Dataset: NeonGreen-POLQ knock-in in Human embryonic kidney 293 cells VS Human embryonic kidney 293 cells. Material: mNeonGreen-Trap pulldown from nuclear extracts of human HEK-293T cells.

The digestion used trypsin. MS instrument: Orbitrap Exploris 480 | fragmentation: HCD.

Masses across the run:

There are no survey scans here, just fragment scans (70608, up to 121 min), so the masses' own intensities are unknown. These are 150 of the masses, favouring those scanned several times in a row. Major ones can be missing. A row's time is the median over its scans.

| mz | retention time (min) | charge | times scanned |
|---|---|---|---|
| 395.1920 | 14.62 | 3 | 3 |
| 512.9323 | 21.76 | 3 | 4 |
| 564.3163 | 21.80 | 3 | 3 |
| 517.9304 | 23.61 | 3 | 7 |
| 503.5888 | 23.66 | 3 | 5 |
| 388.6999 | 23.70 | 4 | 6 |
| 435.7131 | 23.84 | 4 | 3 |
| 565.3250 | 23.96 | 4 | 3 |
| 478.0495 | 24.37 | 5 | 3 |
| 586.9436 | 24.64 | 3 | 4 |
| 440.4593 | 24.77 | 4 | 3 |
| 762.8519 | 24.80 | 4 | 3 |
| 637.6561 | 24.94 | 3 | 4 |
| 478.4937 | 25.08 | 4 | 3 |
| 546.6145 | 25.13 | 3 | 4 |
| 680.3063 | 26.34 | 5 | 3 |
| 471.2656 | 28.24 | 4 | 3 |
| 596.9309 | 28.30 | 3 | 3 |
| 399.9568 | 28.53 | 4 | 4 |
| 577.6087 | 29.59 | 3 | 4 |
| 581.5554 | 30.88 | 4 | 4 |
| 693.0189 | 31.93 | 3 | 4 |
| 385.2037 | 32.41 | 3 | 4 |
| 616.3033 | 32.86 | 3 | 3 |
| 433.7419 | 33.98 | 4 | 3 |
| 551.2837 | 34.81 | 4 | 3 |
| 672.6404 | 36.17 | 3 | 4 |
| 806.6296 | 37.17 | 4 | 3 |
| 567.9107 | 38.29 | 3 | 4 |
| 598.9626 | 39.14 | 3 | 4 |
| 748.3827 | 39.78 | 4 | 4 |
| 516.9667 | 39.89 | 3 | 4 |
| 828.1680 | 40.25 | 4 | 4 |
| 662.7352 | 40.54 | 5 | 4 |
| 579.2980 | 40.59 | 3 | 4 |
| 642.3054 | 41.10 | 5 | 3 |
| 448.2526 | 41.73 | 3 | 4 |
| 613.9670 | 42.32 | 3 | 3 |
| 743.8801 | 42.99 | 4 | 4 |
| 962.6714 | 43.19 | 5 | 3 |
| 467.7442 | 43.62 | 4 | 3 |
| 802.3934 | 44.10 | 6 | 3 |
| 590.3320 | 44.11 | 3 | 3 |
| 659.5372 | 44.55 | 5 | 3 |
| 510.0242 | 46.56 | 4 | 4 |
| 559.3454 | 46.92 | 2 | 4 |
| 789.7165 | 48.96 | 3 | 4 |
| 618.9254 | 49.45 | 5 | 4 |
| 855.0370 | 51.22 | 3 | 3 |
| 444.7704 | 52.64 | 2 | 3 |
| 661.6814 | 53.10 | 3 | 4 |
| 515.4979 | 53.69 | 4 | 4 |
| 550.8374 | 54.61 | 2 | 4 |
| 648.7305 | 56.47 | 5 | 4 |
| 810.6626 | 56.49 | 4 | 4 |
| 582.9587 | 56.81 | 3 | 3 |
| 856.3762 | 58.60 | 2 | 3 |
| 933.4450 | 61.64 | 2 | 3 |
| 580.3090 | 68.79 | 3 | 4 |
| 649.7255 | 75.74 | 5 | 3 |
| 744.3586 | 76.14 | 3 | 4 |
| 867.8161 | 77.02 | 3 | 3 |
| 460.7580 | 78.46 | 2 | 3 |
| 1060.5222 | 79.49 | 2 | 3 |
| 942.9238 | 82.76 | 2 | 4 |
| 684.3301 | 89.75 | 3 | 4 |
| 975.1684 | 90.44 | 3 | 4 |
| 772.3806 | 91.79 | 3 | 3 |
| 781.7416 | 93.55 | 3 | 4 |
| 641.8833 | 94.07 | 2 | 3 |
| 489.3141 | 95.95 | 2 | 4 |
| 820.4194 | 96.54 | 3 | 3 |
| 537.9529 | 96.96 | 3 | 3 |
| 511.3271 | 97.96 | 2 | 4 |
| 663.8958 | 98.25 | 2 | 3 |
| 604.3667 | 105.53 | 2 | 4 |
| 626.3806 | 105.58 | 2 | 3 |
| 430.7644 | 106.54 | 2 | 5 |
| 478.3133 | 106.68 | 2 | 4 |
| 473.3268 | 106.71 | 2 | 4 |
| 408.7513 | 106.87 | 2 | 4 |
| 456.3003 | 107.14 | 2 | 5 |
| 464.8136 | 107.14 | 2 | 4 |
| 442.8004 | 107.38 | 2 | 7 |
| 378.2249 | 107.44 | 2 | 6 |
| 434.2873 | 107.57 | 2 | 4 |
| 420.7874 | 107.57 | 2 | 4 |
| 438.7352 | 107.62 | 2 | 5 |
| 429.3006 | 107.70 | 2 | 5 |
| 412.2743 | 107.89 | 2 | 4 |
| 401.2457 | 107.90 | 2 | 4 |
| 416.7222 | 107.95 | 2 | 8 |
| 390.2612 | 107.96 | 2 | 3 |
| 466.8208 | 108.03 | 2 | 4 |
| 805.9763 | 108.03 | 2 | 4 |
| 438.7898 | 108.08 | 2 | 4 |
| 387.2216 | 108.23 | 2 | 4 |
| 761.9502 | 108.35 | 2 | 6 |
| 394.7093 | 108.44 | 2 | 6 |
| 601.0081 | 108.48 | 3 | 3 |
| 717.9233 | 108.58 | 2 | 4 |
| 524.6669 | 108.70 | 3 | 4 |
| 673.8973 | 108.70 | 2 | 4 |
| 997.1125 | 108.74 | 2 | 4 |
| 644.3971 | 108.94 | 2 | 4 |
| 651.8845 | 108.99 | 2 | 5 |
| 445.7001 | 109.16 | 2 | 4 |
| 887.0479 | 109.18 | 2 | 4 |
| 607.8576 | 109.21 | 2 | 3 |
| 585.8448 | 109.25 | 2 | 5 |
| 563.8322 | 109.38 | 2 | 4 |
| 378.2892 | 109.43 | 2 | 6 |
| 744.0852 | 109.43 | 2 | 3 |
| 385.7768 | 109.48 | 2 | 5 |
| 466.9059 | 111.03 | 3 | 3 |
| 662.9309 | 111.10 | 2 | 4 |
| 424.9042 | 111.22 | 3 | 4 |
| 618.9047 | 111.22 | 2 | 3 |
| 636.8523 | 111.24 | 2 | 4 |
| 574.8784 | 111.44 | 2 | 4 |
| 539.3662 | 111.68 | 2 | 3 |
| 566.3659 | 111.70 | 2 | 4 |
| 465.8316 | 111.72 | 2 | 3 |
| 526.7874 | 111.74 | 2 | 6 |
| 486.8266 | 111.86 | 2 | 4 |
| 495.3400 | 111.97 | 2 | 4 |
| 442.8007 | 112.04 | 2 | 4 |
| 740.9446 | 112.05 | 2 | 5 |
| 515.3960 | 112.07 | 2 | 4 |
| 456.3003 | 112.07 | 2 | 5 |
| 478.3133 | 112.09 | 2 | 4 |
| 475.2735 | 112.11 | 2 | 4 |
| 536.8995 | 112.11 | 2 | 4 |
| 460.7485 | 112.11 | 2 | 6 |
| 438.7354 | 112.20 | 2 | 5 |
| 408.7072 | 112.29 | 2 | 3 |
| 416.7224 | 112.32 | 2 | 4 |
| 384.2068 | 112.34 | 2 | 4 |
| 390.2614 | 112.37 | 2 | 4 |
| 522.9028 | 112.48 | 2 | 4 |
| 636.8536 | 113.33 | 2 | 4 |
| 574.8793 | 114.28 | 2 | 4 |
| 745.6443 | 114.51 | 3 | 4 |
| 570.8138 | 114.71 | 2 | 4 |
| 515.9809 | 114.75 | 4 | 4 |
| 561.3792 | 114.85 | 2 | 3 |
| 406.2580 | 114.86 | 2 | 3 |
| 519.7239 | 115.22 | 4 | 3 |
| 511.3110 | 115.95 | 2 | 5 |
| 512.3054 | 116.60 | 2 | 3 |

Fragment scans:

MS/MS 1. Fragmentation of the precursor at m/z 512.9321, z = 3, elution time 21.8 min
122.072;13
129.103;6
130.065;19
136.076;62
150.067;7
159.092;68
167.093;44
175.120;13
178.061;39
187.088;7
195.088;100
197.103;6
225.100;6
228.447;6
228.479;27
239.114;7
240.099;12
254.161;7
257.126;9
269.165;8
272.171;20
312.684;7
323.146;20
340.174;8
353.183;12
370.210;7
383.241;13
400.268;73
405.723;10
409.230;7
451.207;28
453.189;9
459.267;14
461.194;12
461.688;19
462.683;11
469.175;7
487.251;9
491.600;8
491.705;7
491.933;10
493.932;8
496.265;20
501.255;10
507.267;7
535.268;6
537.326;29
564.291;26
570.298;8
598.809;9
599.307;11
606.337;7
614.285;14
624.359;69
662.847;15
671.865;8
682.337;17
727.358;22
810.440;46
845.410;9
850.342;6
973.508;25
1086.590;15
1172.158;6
Peak labels:
- y(1)-H2O, 129.103
- immonium Y, 136.076
- immonium W, 159.092
- a(2), 167.093
- b(2), 195.088
- int(SH-CO), 197.103
- int(SH), 225.100
- int(PR), 254.161
- int(QQ), 257.126
- y(4)^2, 269.165
- y(5)^2, 312.684
- b(3), 323.146
- int(QQL), 370.210
- y(3)-NH3, 383.241
- y(3), 400.268
- y(6)^2, 405.723
- b(4), 451.207
- y(7)^2, 487.251
- int(HQQL), 507.267
- y(4), 537.326
- b(5), 564.291
- y(9)-NH3^2, 599.307
- y(5), 624.359
- y(10)-H2O^2, 662.847
- y(10)^2, 671.865
- b(6), 727.358
- y(6), 810.440
- y(7), 973.508
- y(8), 1086.590
Suggested sequence: GHQQLYWSHPRK
Confidence: very high
Source protein: Small ribosomal subunit protein uS14 (RPS29, P62273)

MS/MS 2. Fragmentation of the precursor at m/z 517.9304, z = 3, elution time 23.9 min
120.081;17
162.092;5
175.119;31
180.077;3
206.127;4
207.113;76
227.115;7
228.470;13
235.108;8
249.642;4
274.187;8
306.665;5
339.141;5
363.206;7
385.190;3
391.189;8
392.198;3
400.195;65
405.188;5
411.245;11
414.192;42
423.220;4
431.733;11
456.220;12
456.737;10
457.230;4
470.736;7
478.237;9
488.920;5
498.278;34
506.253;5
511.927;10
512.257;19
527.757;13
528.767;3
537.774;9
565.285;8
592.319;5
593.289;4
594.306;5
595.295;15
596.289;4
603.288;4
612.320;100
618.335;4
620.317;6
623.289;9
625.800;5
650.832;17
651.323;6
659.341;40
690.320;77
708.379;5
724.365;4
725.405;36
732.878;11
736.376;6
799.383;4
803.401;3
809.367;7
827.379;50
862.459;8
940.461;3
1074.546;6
Peak labels:
- immonium F, 120.081
- y(1), 175.119
- y(3)^2, 206.127
- a(2), 207.113
- b(2), 235.108
- y(4)^2, 249.642
- y(2), 274.187
- y(5)^2, 306.665
- int(NSH), 339.141
- y(6)^2, 363.206
- b(7)-H2O^2, 405.188
- y(3), 411.245
- b(7)^2, 414.192
- y(7)-NH3^2, 423.220
- y(7)^2, 431.733
- int(SRPD), 456.220
- b(8)^2, 470.736
- b(4), 478.237
- y(12)^3, 488.920
- y(4), 498.278
- parent-H2O^3, 511.927
- parent-NH3^3, 512.257
- b(9)^2, 527.757
- y(9)-H2O^2, 528.767
- y(9)^2, 537.774
- y(5)-H2O, 594.306
- y(5)-NH3, 595.295
- y(5), 612.320
- y(11)-NH3^2, 650.832
- y(11)^2, 659.341
- b(6), 690.320
- y(6)-NH3, 708.379
- y(12)-NH3^2, 724.365
- y(6), 725.405
- y(12)^2, 732.878
- a(7), 799.383
- b(7)-H2O, 809.367
- b(7), 827.379
- y(7), 862.459
- b(8), 940.461
- y(9), 1074.546
Suggested sequence: SFSRPDHLNSHVR
Confidence: very high
Source protein: Isoform 2 of Myc-associated zinc finger protein (MAZ, P56270-2) (or a close relative)

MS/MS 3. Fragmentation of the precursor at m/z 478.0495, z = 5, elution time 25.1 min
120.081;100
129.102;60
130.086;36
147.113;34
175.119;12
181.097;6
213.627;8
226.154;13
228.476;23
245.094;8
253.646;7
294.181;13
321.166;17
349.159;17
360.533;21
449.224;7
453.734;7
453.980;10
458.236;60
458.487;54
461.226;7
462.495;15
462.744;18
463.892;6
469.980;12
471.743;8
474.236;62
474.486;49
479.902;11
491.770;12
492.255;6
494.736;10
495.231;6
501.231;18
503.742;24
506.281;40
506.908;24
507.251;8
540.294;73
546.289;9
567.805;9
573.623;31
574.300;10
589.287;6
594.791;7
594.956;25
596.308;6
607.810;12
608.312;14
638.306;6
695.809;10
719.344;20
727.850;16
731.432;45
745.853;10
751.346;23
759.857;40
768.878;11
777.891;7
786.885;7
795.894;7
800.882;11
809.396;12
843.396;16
Peak labels:
- y(1), 175.119
- b(2)-CH4SO, 181.097
- b(2), 245.094
- y(4)^2, 253.646
- int(PGGH), 349.159
- y(10)^3, 360.533
- y(9)^2, 491.770
- b(12)-H2O^2, 494.736
- b(12)-NH3^2, 495.231
- b(12)^2, 503.742
- y(4), 506.281
- y(10)^2, 540.294
- b(14)-H2O^2, 594.791
- y(6), 731.432
- b(18)-NH3^2, 751.346
Suggested sequence: M(+15.99)PGGPKPGGGPGLSTPGGHPKPPHR
Confidence: high
Source protein: Splicing factor, proline- and glutamine-rich (SFPQ, P23246)

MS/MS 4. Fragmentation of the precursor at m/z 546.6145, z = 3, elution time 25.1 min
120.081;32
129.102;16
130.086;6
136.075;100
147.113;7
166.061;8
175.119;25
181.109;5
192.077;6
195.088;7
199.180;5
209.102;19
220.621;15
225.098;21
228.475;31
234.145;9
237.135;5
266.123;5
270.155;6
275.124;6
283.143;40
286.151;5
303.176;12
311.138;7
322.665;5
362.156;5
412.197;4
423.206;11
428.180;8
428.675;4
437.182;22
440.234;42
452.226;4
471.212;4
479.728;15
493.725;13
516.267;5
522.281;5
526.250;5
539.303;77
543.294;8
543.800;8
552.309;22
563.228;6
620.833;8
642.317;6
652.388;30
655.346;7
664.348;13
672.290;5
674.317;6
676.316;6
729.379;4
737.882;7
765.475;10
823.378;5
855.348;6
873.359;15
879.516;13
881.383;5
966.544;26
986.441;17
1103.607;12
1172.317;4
Peak labels:
- immonium F, 120.081
- immonium Y, 136.075
- y(1), 175.119
- y(3)^2, 220.621
- int(SH), 225.098
- int(VH), 237.135
- int(HQ), 266.123
- y(4)^2, 270.155
- int(HH), 275.124
- a(2), 283.143
- y(2)-NH3, 286.151
- y(2), 303.176
- b(2), 311.138
- int(SHH), 362.156
- y(3)-NH3, 423.206
- b(7)-H2O^2, 428.180
- b(7)-NH3^2, 428.675
- b(7)^2, 437.182
- y(3), 440.234
- int(HSNL), 452.226
- b(8)^2, 493.725
- y(4)-NH3, 522.281
- y(4), 539.303
- y(9)-H2O^2, 543.294
- y(9)-NH3^2, 543.800
- y(9)^2, 552.309
- y(10)^2, 620.833
- y(5), 652.388
- y(11)-H2O^2, 655.346
- y(11)^2, 664.348
- b(5), 672.290
- y(12)-NH3^2, 729.379
- y(12)^2, 737.882
- y(6), 765.475
- b(7)-H2O, 855.348
- b(7), 873.359
- y(7), 879.516
- y(8), 966.544
- b(8), 986.441
- y(9), 1103.607
Suggested sequence: YFSHHSNLIVHQR
Confidence: very high
Source protein: Zinc finger protein 134 (ZNF134, P52741)

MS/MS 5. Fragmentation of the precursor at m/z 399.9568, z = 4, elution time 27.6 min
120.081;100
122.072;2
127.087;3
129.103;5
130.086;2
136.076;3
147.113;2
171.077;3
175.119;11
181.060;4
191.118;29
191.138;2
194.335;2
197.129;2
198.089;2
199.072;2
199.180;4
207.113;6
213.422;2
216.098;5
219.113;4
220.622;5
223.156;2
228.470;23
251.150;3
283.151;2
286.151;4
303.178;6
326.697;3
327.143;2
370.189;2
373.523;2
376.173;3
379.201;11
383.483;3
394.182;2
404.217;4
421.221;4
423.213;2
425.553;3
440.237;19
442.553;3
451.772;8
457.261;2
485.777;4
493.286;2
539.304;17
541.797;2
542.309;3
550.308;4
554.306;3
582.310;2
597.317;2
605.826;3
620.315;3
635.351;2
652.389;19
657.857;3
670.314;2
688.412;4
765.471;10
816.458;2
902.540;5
Peak labels:
- immonium F, 120.081
- y(1), 175.119
- a(2), 191.118
- int(SQ-H2O), 198.089
- int(SQ), 216.098
- b(2), 219.113
- y(3)^2, 220.622
- int(HL-CO), 223.156
- int(HL), 251.150
- y(2)-NH3, 286.151
- y(2), 303.178
- y(5)^2, 326.697
- y(3)-NH3, 423.213
- y(3), 440.237
- y(7)^2, 451.772
- y(4), 539.304
- y(9)-CH4SO^2, 550.308
- y(9)^2, 582.310
- y(5), 652.389
- y(6), 765.471
- y(7), 902.540
Suggested sequence: AFSQNM(+15.99)HLIVHQR
Confidence: very high
Source protein: Endothelial zinc finger protein induced by tumor necrosis factor alpha (ZNF71, Q9NQZ8)

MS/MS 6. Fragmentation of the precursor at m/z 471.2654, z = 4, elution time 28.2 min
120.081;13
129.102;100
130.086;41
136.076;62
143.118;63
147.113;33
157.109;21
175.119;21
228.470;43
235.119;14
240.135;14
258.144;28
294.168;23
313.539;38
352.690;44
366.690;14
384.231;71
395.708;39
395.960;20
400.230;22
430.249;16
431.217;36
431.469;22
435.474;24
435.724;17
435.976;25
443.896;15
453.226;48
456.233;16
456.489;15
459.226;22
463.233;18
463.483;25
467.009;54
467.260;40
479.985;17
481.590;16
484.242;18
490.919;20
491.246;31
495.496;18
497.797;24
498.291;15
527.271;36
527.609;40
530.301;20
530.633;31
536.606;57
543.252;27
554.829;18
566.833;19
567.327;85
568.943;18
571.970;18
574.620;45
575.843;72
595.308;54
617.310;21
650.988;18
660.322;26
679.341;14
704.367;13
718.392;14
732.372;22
Peak labels:
- immonium F, 120.081
- y(1)-H2O, 157.109
- y(1), 175.119
- b(2), 294.168
- y(8)^3, 313.539
- b(6)^2, 366.690
- y(10)^3, 384.231
- y(4), 400.230
- b(4)-NH3, 431.217
- int(HPDL), 463.233
- parent-NH3^4, 467.009
- parent-NH3^4+i, 467.260
- y(14)^3, 530.301
- y(14)^3+i, 530.633
- y(10)-H2O^2, 566.833
- y(10)-NH3^2, 567.327
- y(10)^2, 575.843
- b(5), 595.308
- b(6), 732.372
Suggested sequence: RHPGFHPDLLRRPGAR
Confidence: high
Source protein: Krueppel-like factor 16 (KLF16, Q9BXK1)

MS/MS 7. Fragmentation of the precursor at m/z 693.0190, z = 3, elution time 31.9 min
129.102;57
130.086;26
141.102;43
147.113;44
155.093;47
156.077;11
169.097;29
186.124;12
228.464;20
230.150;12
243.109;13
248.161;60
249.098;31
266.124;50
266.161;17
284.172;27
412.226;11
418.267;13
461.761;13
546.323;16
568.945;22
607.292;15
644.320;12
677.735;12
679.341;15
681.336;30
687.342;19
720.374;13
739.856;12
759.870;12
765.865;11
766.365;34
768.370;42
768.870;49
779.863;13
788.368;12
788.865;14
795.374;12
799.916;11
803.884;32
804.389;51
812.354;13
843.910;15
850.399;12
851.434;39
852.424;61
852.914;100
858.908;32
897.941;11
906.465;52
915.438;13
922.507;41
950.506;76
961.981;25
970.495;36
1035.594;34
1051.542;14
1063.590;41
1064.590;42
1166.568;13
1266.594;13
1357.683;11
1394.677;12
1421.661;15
Peak labels:
- y(1)-H2O, 129.102
- y(1)-NH3, 130.086
- y(1), 147.113
- y(2)-H2O, 230.150
- y(2), 248.161
- b(2)-NH3, 249.098
- b(2), 266.124
- y(4), 418.267
- y(5), 546.323
- b(5), 607.292
- y(12)^2, 679.341
- parent-NH3^3, 687.342
- b(6), 720.374
- b(13)^2, 766.365
- y(14)^2, 799.916
- b(15)-NH3^2, 850.399
- b(15)^2, 858.908
- y(16)-NH3^2, 897.941
- y(16)^2, 906.465
- b(16)^2, 915.438
- y(17)-NH3^2, 961.981
- y(17)^2, 970.495
- y(12), 1357.683
Suggested sequence: HQNVQLPREGQEDQGLTK
Confidence: very high
Source protein: Polypyrimidine tract-binding protein 1 (PTBP1, P26599)

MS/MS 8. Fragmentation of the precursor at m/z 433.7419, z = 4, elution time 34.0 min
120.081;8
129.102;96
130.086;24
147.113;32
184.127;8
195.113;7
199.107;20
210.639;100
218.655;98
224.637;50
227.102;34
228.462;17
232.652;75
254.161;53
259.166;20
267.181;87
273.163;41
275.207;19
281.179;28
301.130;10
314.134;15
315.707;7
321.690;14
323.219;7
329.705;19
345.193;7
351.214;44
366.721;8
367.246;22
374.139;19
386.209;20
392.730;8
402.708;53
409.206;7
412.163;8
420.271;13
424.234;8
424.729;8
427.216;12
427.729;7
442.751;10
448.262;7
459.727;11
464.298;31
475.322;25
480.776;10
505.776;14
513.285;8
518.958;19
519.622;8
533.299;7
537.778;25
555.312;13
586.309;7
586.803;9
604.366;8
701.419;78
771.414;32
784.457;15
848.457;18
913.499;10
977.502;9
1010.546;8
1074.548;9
Peak labels:
- y(1)-H2O, 129.102
- y(1)-NH3, 130.086
- y(1), 147.113
- b(3)^2, 184.127
- b(4)^2, 232.652
- y(2), 275.207
- b(5)^2, 281.179
- int(PES), 314.134
- b(6)^2, 329.705
- y(6)^2, 351.214
- b(3), 367.246
- int(PEM(+15.99)), 374.139
- y(7)-CH4SO^2, 392.730
- y(7)^2, 424.729
- int(PESL), 427.216
- b(8)^2, 442.751
- b(4), 464.298
- y(4), 475.322
- y(9)-CH4SO^2, 505.776
- y(9)^2, 537.778
- int(PESLK), 555.312
- y(10)^2, 586.309
- y(5), 604.366
- y(6), 701.419
- y(7)-CH4SO, 784.457
- y(7), 848.457
- y(8)-CH4SO, 913.499
- y(8), 977.502
- y(9)-CH4SO, 1010.546
- y(9), 1074.548
Suggested sequence: LPRPPPPEM(+15.99)PESLKK
Confidence: very high
Source protein: Solute carrier family 25 member 3 (SLC25A3, Q00325)

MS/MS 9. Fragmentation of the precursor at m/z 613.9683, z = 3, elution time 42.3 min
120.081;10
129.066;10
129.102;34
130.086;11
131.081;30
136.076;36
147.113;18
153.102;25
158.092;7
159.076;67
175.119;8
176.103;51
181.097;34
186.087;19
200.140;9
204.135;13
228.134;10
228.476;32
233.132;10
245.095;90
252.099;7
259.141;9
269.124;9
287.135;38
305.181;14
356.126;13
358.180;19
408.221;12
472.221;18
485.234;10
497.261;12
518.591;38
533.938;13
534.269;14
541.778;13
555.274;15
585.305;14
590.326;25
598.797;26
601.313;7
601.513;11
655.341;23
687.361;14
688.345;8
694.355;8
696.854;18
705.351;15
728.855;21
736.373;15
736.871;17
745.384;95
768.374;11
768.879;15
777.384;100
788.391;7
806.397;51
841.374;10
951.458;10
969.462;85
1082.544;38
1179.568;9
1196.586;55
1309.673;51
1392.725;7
Peak labels:
- y(1)-H2O, 129.102
- y(1)-NH3, 130.086
- a(2), 131.081
- immonium Y, 136.076
- y(1), 147.113
- int(GQ-CO), 158.092
- b(2), 159.076
- int(GQ), 186.087
- int(IN-CO), 200.140
- y(2), 204.135
- int(IN), 228.134
- int(PM(+15.99)), 245.095
- a(3), 259.141
- b(3)-H2O, 269.124
- b(3), 287.135
- y(3), 305.181
- int(PM(+15.99)I), 358.180
- int(PM(+15.99)IN), 472.221
- y(8)^2, 485.234
- y(13)^3, 518.591
- y(9)^2, 541.778
- int(PM(+15.99)INL), 585.305
- y(5), 590.326
- y(10)^2, 598.797
- y(11)^2, 655.341
- b(7)-CH4SO, 694.355
- y(12)-CH4SO^2, 696.854
- y(6), 705.351
- y(12)^2, 728.855
- y(13)-CH4SO^2, 745.384
- y(13)-NH3^2, 768.879
- y(13)^2, 777.384
- y(7)-H2O, 788.391
- y(7), 806.397
- y(8)-H2O, 951.458
- y(8), 969.462
- y(9), 1082.544
- y(10)-NH3, 1179.568
- y(10), 1196.586
- y(11), 1309.673
Suggested sequence: TGQPM(+15.99)INLYTDRETGK
Confidence: very high
Source protein: RNA-binding protein FUS (FUS, P35637)

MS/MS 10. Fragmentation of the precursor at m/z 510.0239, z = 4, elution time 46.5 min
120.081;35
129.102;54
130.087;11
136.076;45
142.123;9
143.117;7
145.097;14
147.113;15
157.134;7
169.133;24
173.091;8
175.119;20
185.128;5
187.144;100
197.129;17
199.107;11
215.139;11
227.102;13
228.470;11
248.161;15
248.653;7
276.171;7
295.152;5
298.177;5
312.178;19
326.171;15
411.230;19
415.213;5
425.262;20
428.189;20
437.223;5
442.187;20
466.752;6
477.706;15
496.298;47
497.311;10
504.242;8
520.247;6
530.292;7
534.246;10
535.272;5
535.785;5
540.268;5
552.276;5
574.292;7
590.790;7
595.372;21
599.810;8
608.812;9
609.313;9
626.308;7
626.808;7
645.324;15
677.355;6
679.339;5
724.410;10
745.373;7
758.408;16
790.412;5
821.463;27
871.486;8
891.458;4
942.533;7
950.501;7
Peak labels:
- immonium F, 120.081
- y(1), 175.119
- y(4)^2, 248.653
- y(2)-NH3, 295.152
- int(TPV), 298.177
- y(2), 312.178
- int(PVE), 326.171
- y(7)^2, 411.230
- y(3), 425.262
- b(8)-H2O^2, 437.223
- y(8)-H2O^2, 466.752
- y(4), 496.298
- b(4), 504.242
- b(10)-NH3^2, 535.785
- y(5), 595.372
- b(11)-H2O^2, 599.810
- b(11)^2, 608.812
- b(11)^2+i, 609.313
- y(6), 724.410
- b(7), 790.412
- y(7), 821.463
- b(8), 891.458
- y(8), 950.501
Suggested sequence: (+42.01)-AFKDTGKTPVEPEVAIHR
Confidence: very high
Source protein: Small ribosomal subunit protein uS10 (RPS20, P60866)

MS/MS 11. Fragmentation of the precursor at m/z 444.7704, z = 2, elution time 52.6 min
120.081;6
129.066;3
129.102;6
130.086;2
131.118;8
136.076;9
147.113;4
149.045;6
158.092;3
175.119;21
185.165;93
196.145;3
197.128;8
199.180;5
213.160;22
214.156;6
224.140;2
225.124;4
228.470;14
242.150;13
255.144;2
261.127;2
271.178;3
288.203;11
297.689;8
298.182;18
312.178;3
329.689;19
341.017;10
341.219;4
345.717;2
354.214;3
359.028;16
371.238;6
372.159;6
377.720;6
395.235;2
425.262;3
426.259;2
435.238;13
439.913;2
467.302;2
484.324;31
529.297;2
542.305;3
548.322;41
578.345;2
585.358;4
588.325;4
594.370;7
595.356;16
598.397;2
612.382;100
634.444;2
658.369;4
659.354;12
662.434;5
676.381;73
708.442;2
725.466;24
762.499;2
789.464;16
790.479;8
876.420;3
Peak labels:
- y(1)-NH3, 158.092
- y(1), 175.119
- a(2), 185.165
- b(2), 213.160
- int(LQ-CO), 214.156
- int(LQ), 242.150
- int(LM(+15.99)), 261.127
- y(2)-NH3, 271.178
- y(2), 288.203
- b(3), 341.219
- y(3)-CH4SO, 371.238
- y(6)^2, 395.235
- y(3), 435.238
- y(4)-CH4SO, 484.324
- y(4), 548.322
- y(5)-CH4SO, 612.382
- y(5)-NH3, 659.354
- y(5), 676.381
- y(6)-CH4SO, 725.466
- y(6), 789.464
Suggested sequence: VLQLM(+15.99)LR
Confidence: very high
Source protein: DNA replication licensing factor MCM5 (MCM5, P33992)

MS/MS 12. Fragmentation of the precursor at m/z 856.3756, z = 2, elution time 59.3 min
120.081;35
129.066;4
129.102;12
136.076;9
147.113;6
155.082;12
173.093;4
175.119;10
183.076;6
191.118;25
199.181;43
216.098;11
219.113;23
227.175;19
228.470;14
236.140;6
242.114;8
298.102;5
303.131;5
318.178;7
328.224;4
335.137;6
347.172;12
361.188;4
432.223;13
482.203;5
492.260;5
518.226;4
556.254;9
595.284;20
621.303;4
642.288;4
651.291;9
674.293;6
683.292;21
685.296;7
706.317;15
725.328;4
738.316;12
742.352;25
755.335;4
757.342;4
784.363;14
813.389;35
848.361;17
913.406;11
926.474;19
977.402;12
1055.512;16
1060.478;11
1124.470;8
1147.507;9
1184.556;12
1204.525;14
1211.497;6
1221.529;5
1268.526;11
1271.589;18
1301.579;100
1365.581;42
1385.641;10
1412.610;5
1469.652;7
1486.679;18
Peak labels:
- immonium F, 120.081
- immonium Y, 136.076
- y(1), 175.119
- a(2), 191.118
- b(2), 219.113
- int(PGS), 242.114
- b(3), 347.172
- y(4)-CH4SO, 492.260
- int(PGSFE), 518.226
- y(4), 556.254
- y(5)-CH4SO, 621.303
- y(11)-CH4SO^2, 651.291
- y(11)-H2O^2, 674.293
- y(11)^2, 683.292
- y(5), 685.296
- y(12)-H2O^2, 738.316
- y(6)-CH4SO, 784.363
- y(6), 848.361
- y(7)-CH4SO, 913.406
- y(7), 977.402
- y(8)-CH4SO, 1060.478
- y(8), 1124.470
- y(9)-CH4SO, 1147.507
- y(10)-CH4SO, 1204.525
- y(9), 1211.497
- y(10), 1268.526
- y(11)-CH4SO, 1301.579
- y(11), 1365.581
Suggested sequence: FAQPGSFEYEYAM(+15.99)R
Confidence: very high
Source protein: Non-POU domain-containing octamer-binding protein (NONO, Q15233)

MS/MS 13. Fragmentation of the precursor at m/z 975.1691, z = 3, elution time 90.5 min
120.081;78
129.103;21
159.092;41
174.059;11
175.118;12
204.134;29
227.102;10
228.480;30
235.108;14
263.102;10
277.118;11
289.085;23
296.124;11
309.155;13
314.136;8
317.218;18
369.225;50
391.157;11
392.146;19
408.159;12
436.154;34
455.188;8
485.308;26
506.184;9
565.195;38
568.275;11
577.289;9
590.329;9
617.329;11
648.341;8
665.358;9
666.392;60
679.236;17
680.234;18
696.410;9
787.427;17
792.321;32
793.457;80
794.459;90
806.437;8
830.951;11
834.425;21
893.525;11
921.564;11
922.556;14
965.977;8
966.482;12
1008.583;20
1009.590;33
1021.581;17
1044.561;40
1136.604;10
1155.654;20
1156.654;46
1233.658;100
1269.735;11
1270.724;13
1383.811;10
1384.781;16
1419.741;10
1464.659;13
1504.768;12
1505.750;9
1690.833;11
Peak labels:
- immonium F, 120.081
- immonium W, 159.092
- y(1), 175.118
- int(PES-H2O), 296.124
- int(PES), 314.136
- y(3), 369.225
- int(PDQN), 455.188
- int(PDQNL), 568.275
- int(PVGHW), 577.289
- y(11)^2, 617.329
- b(7), 648.341
- y(6), 666.392
- b(8), 834.425
- y(8), 893.525
- y(9), 1021.581
- b(10), 1044.561
- y(10), 1136.604
- y(11), 1233.658
- y(12), 1419.741
- b(14), 1504.768
- b(15), 1690.833
Suggested sequence: TGVPVGHWPIPESFWPDQNLPSLPPR
Confidence: high
Source protein: Integrator complex subunit 6-like (INTS6L, Q5JSJ4)

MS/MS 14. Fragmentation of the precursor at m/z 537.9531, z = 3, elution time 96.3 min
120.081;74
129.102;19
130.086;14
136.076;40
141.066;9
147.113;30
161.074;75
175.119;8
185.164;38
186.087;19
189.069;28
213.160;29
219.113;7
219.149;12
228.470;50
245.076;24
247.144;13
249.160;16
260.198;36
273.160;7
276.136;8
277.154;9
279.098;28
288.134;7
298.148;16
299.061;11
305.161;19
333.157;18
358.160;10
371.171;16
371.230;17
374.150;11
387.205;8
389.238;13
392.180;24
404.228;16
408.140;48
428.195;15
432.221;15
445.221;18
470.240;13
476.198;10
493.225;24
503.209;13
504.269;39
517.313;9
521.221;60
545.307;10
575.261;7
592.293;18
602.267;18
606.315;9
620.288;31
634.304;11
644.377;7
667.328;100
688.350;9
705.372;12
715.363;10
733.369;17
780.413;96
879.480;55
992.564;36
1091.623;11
Peak labels:
- immonium F, 120.081
- y(1)-H2O, 129.102
- y(1)-NH3, 130.086
- immonium Y, 136.076
- y(1), 147.113
- a(2), 161.074
- int(VL-CO), 185.164
- int(GGA), 186.087
- b(2), 189.069
- int(VL), 213.160
- int(AF), 219.113
- int(FV-CO), 219.149
- int(DE), 245.076
- int(FV), 247.144
- int(LY-CO), 249.160
- y(2), 260.198
- int(GAF), 276.136
- int(LY), 277.154
- int(YD), 279.098
- int(GGAF), 333.157
- int(DEI), 358.160
- y(3)-H2O, 371.230
- b(5), 374.150
- y(3), 389.238
- int(LYD), 392.180
- int(YDE), 408.140
- a(6), 493.225
- b(6)-H2O, 503.209
- y(4), 504.269
- b(6), 521.221
- a(7), 592.293
- b(7)-H2O, 602.267
- b(7), 620.288
- y(5), 667.328
- a(8), 705.372
- b(8)-H2O, 715.363
- b(8), 733.369
- y(6), 780.413
- y(7), 879.480
- y(8), 992.564
- y(9), 1091.623
Suggested sequence: GMGGAFVLVLYDEIK
Confidence: low
Other contenders: GMGGAFVLVLYDELK (low)
I/L variants: identical fragment masses.
Source protein: ADP/ATP translocase 2 (SLC25A5, P05141) (or a close relative)

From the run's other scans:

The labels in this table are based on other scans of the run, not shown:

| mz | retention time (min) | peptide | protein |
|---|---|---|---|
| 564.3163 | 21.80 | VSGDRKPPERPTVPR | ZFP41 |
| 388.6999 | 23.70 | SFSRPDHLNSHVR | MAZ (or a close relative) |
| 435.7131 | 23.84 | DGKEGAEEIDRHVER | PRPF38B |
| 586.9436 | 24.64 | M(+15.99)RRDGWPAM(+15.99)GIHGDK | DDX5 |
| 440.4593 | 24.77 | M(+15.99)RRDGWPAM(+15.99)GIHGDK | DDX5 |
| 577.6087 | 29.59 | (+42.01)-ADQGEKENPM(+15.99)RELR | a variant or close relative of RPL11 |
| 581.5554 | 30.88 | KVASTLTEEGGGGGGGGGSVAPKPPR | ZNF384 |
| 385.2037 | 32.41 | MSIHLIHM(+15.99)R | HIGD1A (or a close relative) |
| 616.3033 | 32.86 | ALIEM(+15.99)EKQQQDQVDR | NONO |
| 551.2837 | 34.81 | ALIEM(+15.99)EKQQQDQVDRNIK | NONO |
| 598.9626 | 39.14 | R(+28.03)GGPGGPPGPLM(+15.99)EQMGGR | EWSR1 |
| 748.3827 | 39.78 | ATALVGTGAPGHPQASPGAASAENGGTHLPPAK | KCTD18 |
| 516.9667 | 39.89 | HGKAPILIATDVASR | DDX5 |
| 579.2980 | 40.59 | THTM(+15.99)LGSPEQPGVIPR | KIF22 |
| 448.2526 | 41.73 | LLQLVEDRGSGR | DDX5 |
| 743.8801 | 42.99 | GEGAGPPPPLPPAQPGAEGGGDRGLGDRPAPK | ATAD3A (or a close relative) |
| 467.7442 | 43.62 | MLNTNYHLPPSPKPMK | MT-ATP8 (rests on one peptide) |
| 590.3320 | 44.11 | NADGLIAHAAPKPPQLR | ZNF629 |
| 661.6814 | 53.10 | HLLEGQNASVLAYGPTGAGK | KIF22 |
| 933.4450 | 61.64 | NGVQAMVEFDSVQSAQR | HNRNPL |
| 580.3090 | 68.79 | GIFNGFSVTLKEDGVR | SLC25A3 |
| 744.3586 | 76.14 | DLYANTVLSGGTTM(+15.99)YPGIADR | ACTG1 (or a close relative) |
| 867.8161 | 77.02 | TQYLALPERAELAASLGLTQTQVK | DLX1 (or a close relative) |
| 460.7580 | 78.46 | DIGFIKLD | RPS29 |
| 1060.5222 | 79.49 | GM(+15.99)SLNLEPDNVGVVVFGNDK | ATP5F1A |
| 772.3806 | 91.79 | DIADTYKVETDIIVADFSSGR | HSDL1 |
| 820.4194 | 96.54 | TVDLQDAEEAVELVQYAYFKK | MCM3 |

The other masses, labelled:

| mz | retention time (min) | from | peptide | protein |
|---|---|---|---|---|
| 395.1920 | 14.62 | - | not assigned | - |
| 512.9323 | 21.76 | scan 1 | GHQQLYWSHPRK | RPS29 |
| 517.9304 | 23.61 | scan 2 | SFSRPDHLNSHVR | MAZ (or a close relative) |
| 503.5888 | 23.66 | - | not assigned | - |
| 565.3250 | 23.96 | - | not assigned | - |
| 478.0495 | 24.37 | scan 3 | M(+15.99)PGGPKPGGGPGLSTPGGHPKPPHR | SFPQ |
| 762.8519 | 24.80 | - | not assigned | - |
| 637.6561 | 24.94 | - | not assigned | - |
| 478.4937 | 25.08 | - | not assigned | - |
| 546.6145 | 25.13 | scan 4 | YFSHHSNLIVHQR | ZNF134 |
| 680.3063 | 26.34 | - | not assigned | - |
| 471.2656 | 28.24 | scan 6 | RHPGFHPDLLRRPGAR | KLF16 |
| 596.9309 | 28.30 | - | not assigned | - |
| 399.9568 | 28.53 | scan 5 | AFSQNM(+15.99)HLIVHQR | ZNF71 |
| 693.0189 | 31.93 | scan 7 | HQNVQLPREGQEDQGLTK | PTBP1 |
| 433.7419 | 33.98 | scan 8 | LPRPPPPEM(+15.99)PESLKK | SLC25A3 |
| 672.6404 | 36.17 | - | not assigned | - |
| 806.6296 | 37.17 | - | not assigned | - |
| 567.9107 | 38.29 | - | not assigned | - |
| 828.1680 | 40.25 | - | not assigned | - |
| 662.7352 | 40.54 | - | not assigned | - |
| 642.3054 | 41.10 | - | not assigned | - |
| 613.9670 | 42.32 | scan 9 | TGQPM(+15.99)INLYTDRETGK | FUS |
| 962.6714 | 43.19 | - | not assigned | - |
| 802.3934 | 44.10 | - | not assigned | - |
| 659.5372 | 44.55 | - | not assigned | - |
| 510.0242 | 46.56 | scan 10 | (+42.01)-AFKDTGKTPVEPEVAIHR | RPS20 |
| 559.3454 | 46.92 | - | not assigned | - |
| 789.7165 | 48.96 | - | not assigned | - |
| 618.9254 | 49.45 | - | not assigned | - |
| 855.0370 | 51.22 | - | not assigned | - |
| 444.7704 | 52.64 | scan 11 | VLQLM(+15.99)LR | MCM5 |
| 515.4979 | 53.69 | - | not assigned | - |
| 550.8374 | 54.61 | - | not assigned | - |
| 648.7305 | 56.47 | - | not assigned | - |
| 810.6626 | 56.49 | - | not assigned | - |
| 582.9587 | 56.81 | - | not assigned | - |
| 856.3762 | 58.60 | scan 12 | FAQPGSFEYEYAM(+15.99)R | NONO |
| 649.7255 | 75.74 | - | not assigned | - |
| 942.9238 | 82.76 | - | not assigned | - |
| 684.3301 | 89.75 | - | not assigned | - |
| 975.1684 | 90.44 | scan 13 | TGVPVGHWPIPESFWPDQNLPSLPPR | INTS6L |
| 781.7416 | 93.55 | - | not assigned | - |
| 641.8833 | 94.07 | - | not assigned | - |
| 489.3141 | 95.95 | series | likely an ethoxylated polymer, one of a series 44.026 Da apart in neutral mass | - |
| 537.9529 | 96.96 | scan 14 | GMGGAFVLVLYDEIK (I or L uncertain) | SLC25A5 (or a close relative) |
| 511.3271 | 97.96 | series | likely an ethoxylated polymer, one of a series 44.026 Da apart in neutral mass | - |
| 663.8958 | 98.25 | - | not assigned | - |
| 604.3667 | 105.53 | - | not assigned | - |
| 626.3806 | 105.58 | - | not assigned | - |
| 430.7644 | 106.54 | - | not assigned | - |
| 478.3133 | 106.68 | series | likely an ethoxylated polymer, one of a series 44.026 Da apart in neutral mass | - |
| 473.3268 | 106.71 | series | likely an ethoxylated polymer, one of a series 44.026 Da apart in neutral mass | - |
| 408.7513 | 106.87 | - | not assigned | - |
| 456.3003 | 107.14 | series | likely an ethoxylated polymer, one of a series 44.026 Da apart in neutral mass | - |
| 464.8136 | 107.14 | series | likely an ethoxylated polymer, one of a series 44.026 Da apart in neutral mass | - |
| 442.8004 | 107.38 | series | likely an ethoxylated polymer, one of a series 44.026 Da apart in neutral mass | - |
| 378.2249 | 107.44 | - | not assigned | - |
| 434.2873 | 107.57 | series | likely an ethoxylated polymer, one of a series 44.026 Da apart in neutral mass | - |
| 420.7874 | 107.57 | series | likely an ethoxylated polymer, one of a series 44.026 Da apart in neutral mass | - |
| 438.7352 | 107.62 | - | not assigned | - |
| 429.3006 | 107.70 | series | likely an ethoxylated polymer, one of a series 44.026 Da apart in neutral mass | - |
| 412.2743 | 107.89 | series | likely an ethoxylated polymer, one of a series 44.026 Da apart in neutral mass | - |
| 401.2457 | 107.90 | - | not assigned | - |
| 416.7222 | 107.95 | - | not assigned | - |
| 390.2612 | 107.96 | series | likely an ethoxylated polymer, one of a series 44.026 Da apart in neutral mass | - |
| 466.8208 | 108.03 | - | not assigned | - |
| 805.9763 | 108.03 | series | likely an ethoxylated polymer, one of a series 44.026 Da apart in neutral mass | - |
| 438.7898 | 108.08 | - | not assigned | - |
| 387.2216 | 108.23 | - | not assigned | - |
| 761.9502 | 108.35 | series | likely an ethoxylated polymer, one of a series 44.026 Da apart in neutral mass | - |
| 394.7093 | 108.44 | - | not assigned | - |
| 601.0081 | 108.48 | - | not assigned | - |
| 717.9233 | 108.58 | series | likely an ethoxylated polymer, one of a series 44.026 Da apart in neutral mass | - |
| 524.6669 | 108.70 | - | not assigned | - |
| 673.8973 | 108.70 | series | likely an ethoxylated polymer, one of a series 44.026 Da apart in neutral mass | - |
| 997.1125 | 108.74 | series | likely an ethoxylated polymer, one of a series 44.026 Da apart in neutral mass | - |
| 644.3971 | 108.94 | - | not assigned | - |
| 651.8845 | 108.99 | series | likely an ethoxylated polymer, one of a series 44.026 Da apart in neutral mass | - |
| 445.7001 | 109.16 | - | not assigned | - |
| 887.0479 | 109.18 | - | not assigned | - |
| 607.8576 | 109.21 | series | likely an ethoxylated polymer, one of a series 44.026 Da apart in neutral mass | - |
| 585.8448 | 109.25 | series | likely an ethoxylated polymer, one of a series 44.026 Da apart in neutral mass | - |
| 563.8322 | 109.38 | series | likely an ethoxylated polymer, one of a series 44.026 Da apart in neutral mass | - |
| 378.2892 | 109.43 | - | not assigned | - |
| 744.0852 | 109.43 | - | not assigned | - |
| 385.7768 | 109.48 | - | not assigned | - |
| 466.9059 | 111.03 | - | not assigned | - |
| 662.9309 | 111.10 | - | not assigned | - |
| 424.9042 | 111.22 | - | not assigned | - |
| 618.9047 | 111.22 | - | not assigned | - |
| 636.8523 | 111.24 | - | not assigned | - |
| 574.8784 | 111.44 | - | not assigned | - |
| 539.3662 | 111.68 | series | likely an ethoxylated polymer, one of a series 44.026 Da apart in neutral mass | - |
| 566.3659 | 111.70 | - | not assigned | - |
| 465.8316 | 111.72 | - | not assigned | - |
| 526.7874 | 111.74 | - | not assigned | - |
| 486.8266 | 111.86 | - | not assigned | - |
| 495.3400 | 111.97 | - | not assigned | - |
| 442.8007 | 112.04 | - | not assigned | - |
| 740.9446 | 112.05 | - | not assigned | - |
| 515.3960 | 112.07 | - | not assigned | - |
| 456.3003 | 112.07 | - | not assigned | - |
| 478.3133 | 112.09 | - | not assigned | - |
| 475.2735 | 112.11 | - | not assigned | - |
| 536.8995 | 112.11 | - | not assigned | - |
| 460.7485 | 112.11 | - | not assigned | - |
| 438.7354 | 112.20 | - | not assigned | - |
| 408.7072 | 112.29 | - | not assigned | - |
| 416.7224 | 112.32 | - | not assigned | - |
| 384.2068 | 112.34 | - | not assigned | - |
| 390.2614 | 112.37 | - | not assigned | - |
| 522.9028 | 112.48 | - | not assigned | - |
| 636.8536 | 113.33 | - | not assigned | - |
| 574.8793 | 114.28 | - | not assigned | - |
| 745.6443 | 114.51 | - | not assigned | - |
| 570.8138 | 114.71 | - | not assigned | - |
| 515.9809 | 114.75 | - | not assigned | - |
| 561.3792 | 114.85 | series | likely an ethoxylated polymer, one of a series 44.026 Da apart in neutral mass | - |
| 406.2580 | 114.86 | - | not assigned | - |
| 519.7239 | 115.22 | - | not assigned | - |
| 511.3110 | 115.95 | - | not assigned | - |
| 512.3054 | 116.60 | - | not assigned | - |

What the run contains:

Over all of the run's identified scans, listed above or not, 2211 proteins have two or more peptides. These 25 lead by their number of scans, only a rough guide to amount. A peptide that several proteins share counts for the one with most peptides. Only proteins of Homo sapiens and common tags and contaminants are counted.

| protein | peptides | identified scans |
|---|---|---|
| ADP/ATP translocase 2 (SLC25A5, P05141) | 70 | 426 |
| Double-stranded RNA-specific adenosine deaminase (ADAR, P55265) | 107 | 297 |
| ATPase family AAA domain-containing protein 3A (ATAD3A, Q9NVI7) | 75 | 228 |
| Probable ATP-dependent RNA helicase DDX5 (DDX5, P17844) | 73 | 225 |
| Proliferation marker protein Ki-67 (MKI67, P46013) | 132 | 200 |
| Heterogeneous nuclear ribonucleoprotein H (HNRNPH1, P31943) | 39 | 174 |
| Isoform 2 of Myc-associated zinc finger protein (MAZ, P56270-2) | 31 | 167 |
| Polypyrimidine tract-binding protein 1 (PTBP1, P26599) | 51 | 166 |
| DNA-dependent protein kinase catalytic subunit (PRKDC, P78527) | 127 | 159 |
| E3 SUMO-protein ligase RanBP2 (RANBP2, P49792) | 108 | 149 |
| Kinesin-like protein KIF22 (KIF22, Q14807) | 63 | 144 |
| Non-POU domain-containing octamer-binding protein (NONO, Q15233) | 41 | 123 |
| Splicing factor, proline- and glutamine-rich (SFPQ, P23246) | 40 | 121 |
| Small ribosomal subunit protein uS3 (RPS3, P23396) | 40 | 121 |
| DNA replication licensing factor MCM5 (MCM5, P33992) | 51 | 119 |
| Midasin (MDN1, Q9NU22) | 88 | 111 |
| Small ribosomal subunit protein eS4, X isoform (RPS4X, P62701) | 45 | 111 |
| Heterogeneous nuclear ribonucleoprotein L (HNRNPL, P14866) | 40 | 110 |
| Mediator of DNA damage checkpoint protein 1 (MDC1, Q14676) | 65 | 105 |
| Actin, cytoplasmic 2 (ACTG1, P63261) | 32 | 105 |
| RNA cytidine acetyltransferase (NAT10, Q9H0A0) | 53 | 103 |
| Zinc finger CCCH domain-containing protein 14 (ZC3H14, Q6PJT7) | 46 | 102 |
| ATP synthase F(1) complex subunit alpha, mitochondrial (ATP5F1A, P25705) | 48 | 99 |
| Small subunit processome component 20 homolog (UTP20, O75691) | 69 | 98 |
| ATP-dependent RNA helicase DDX3X (DDX3X, O00571) | 56 | 97 |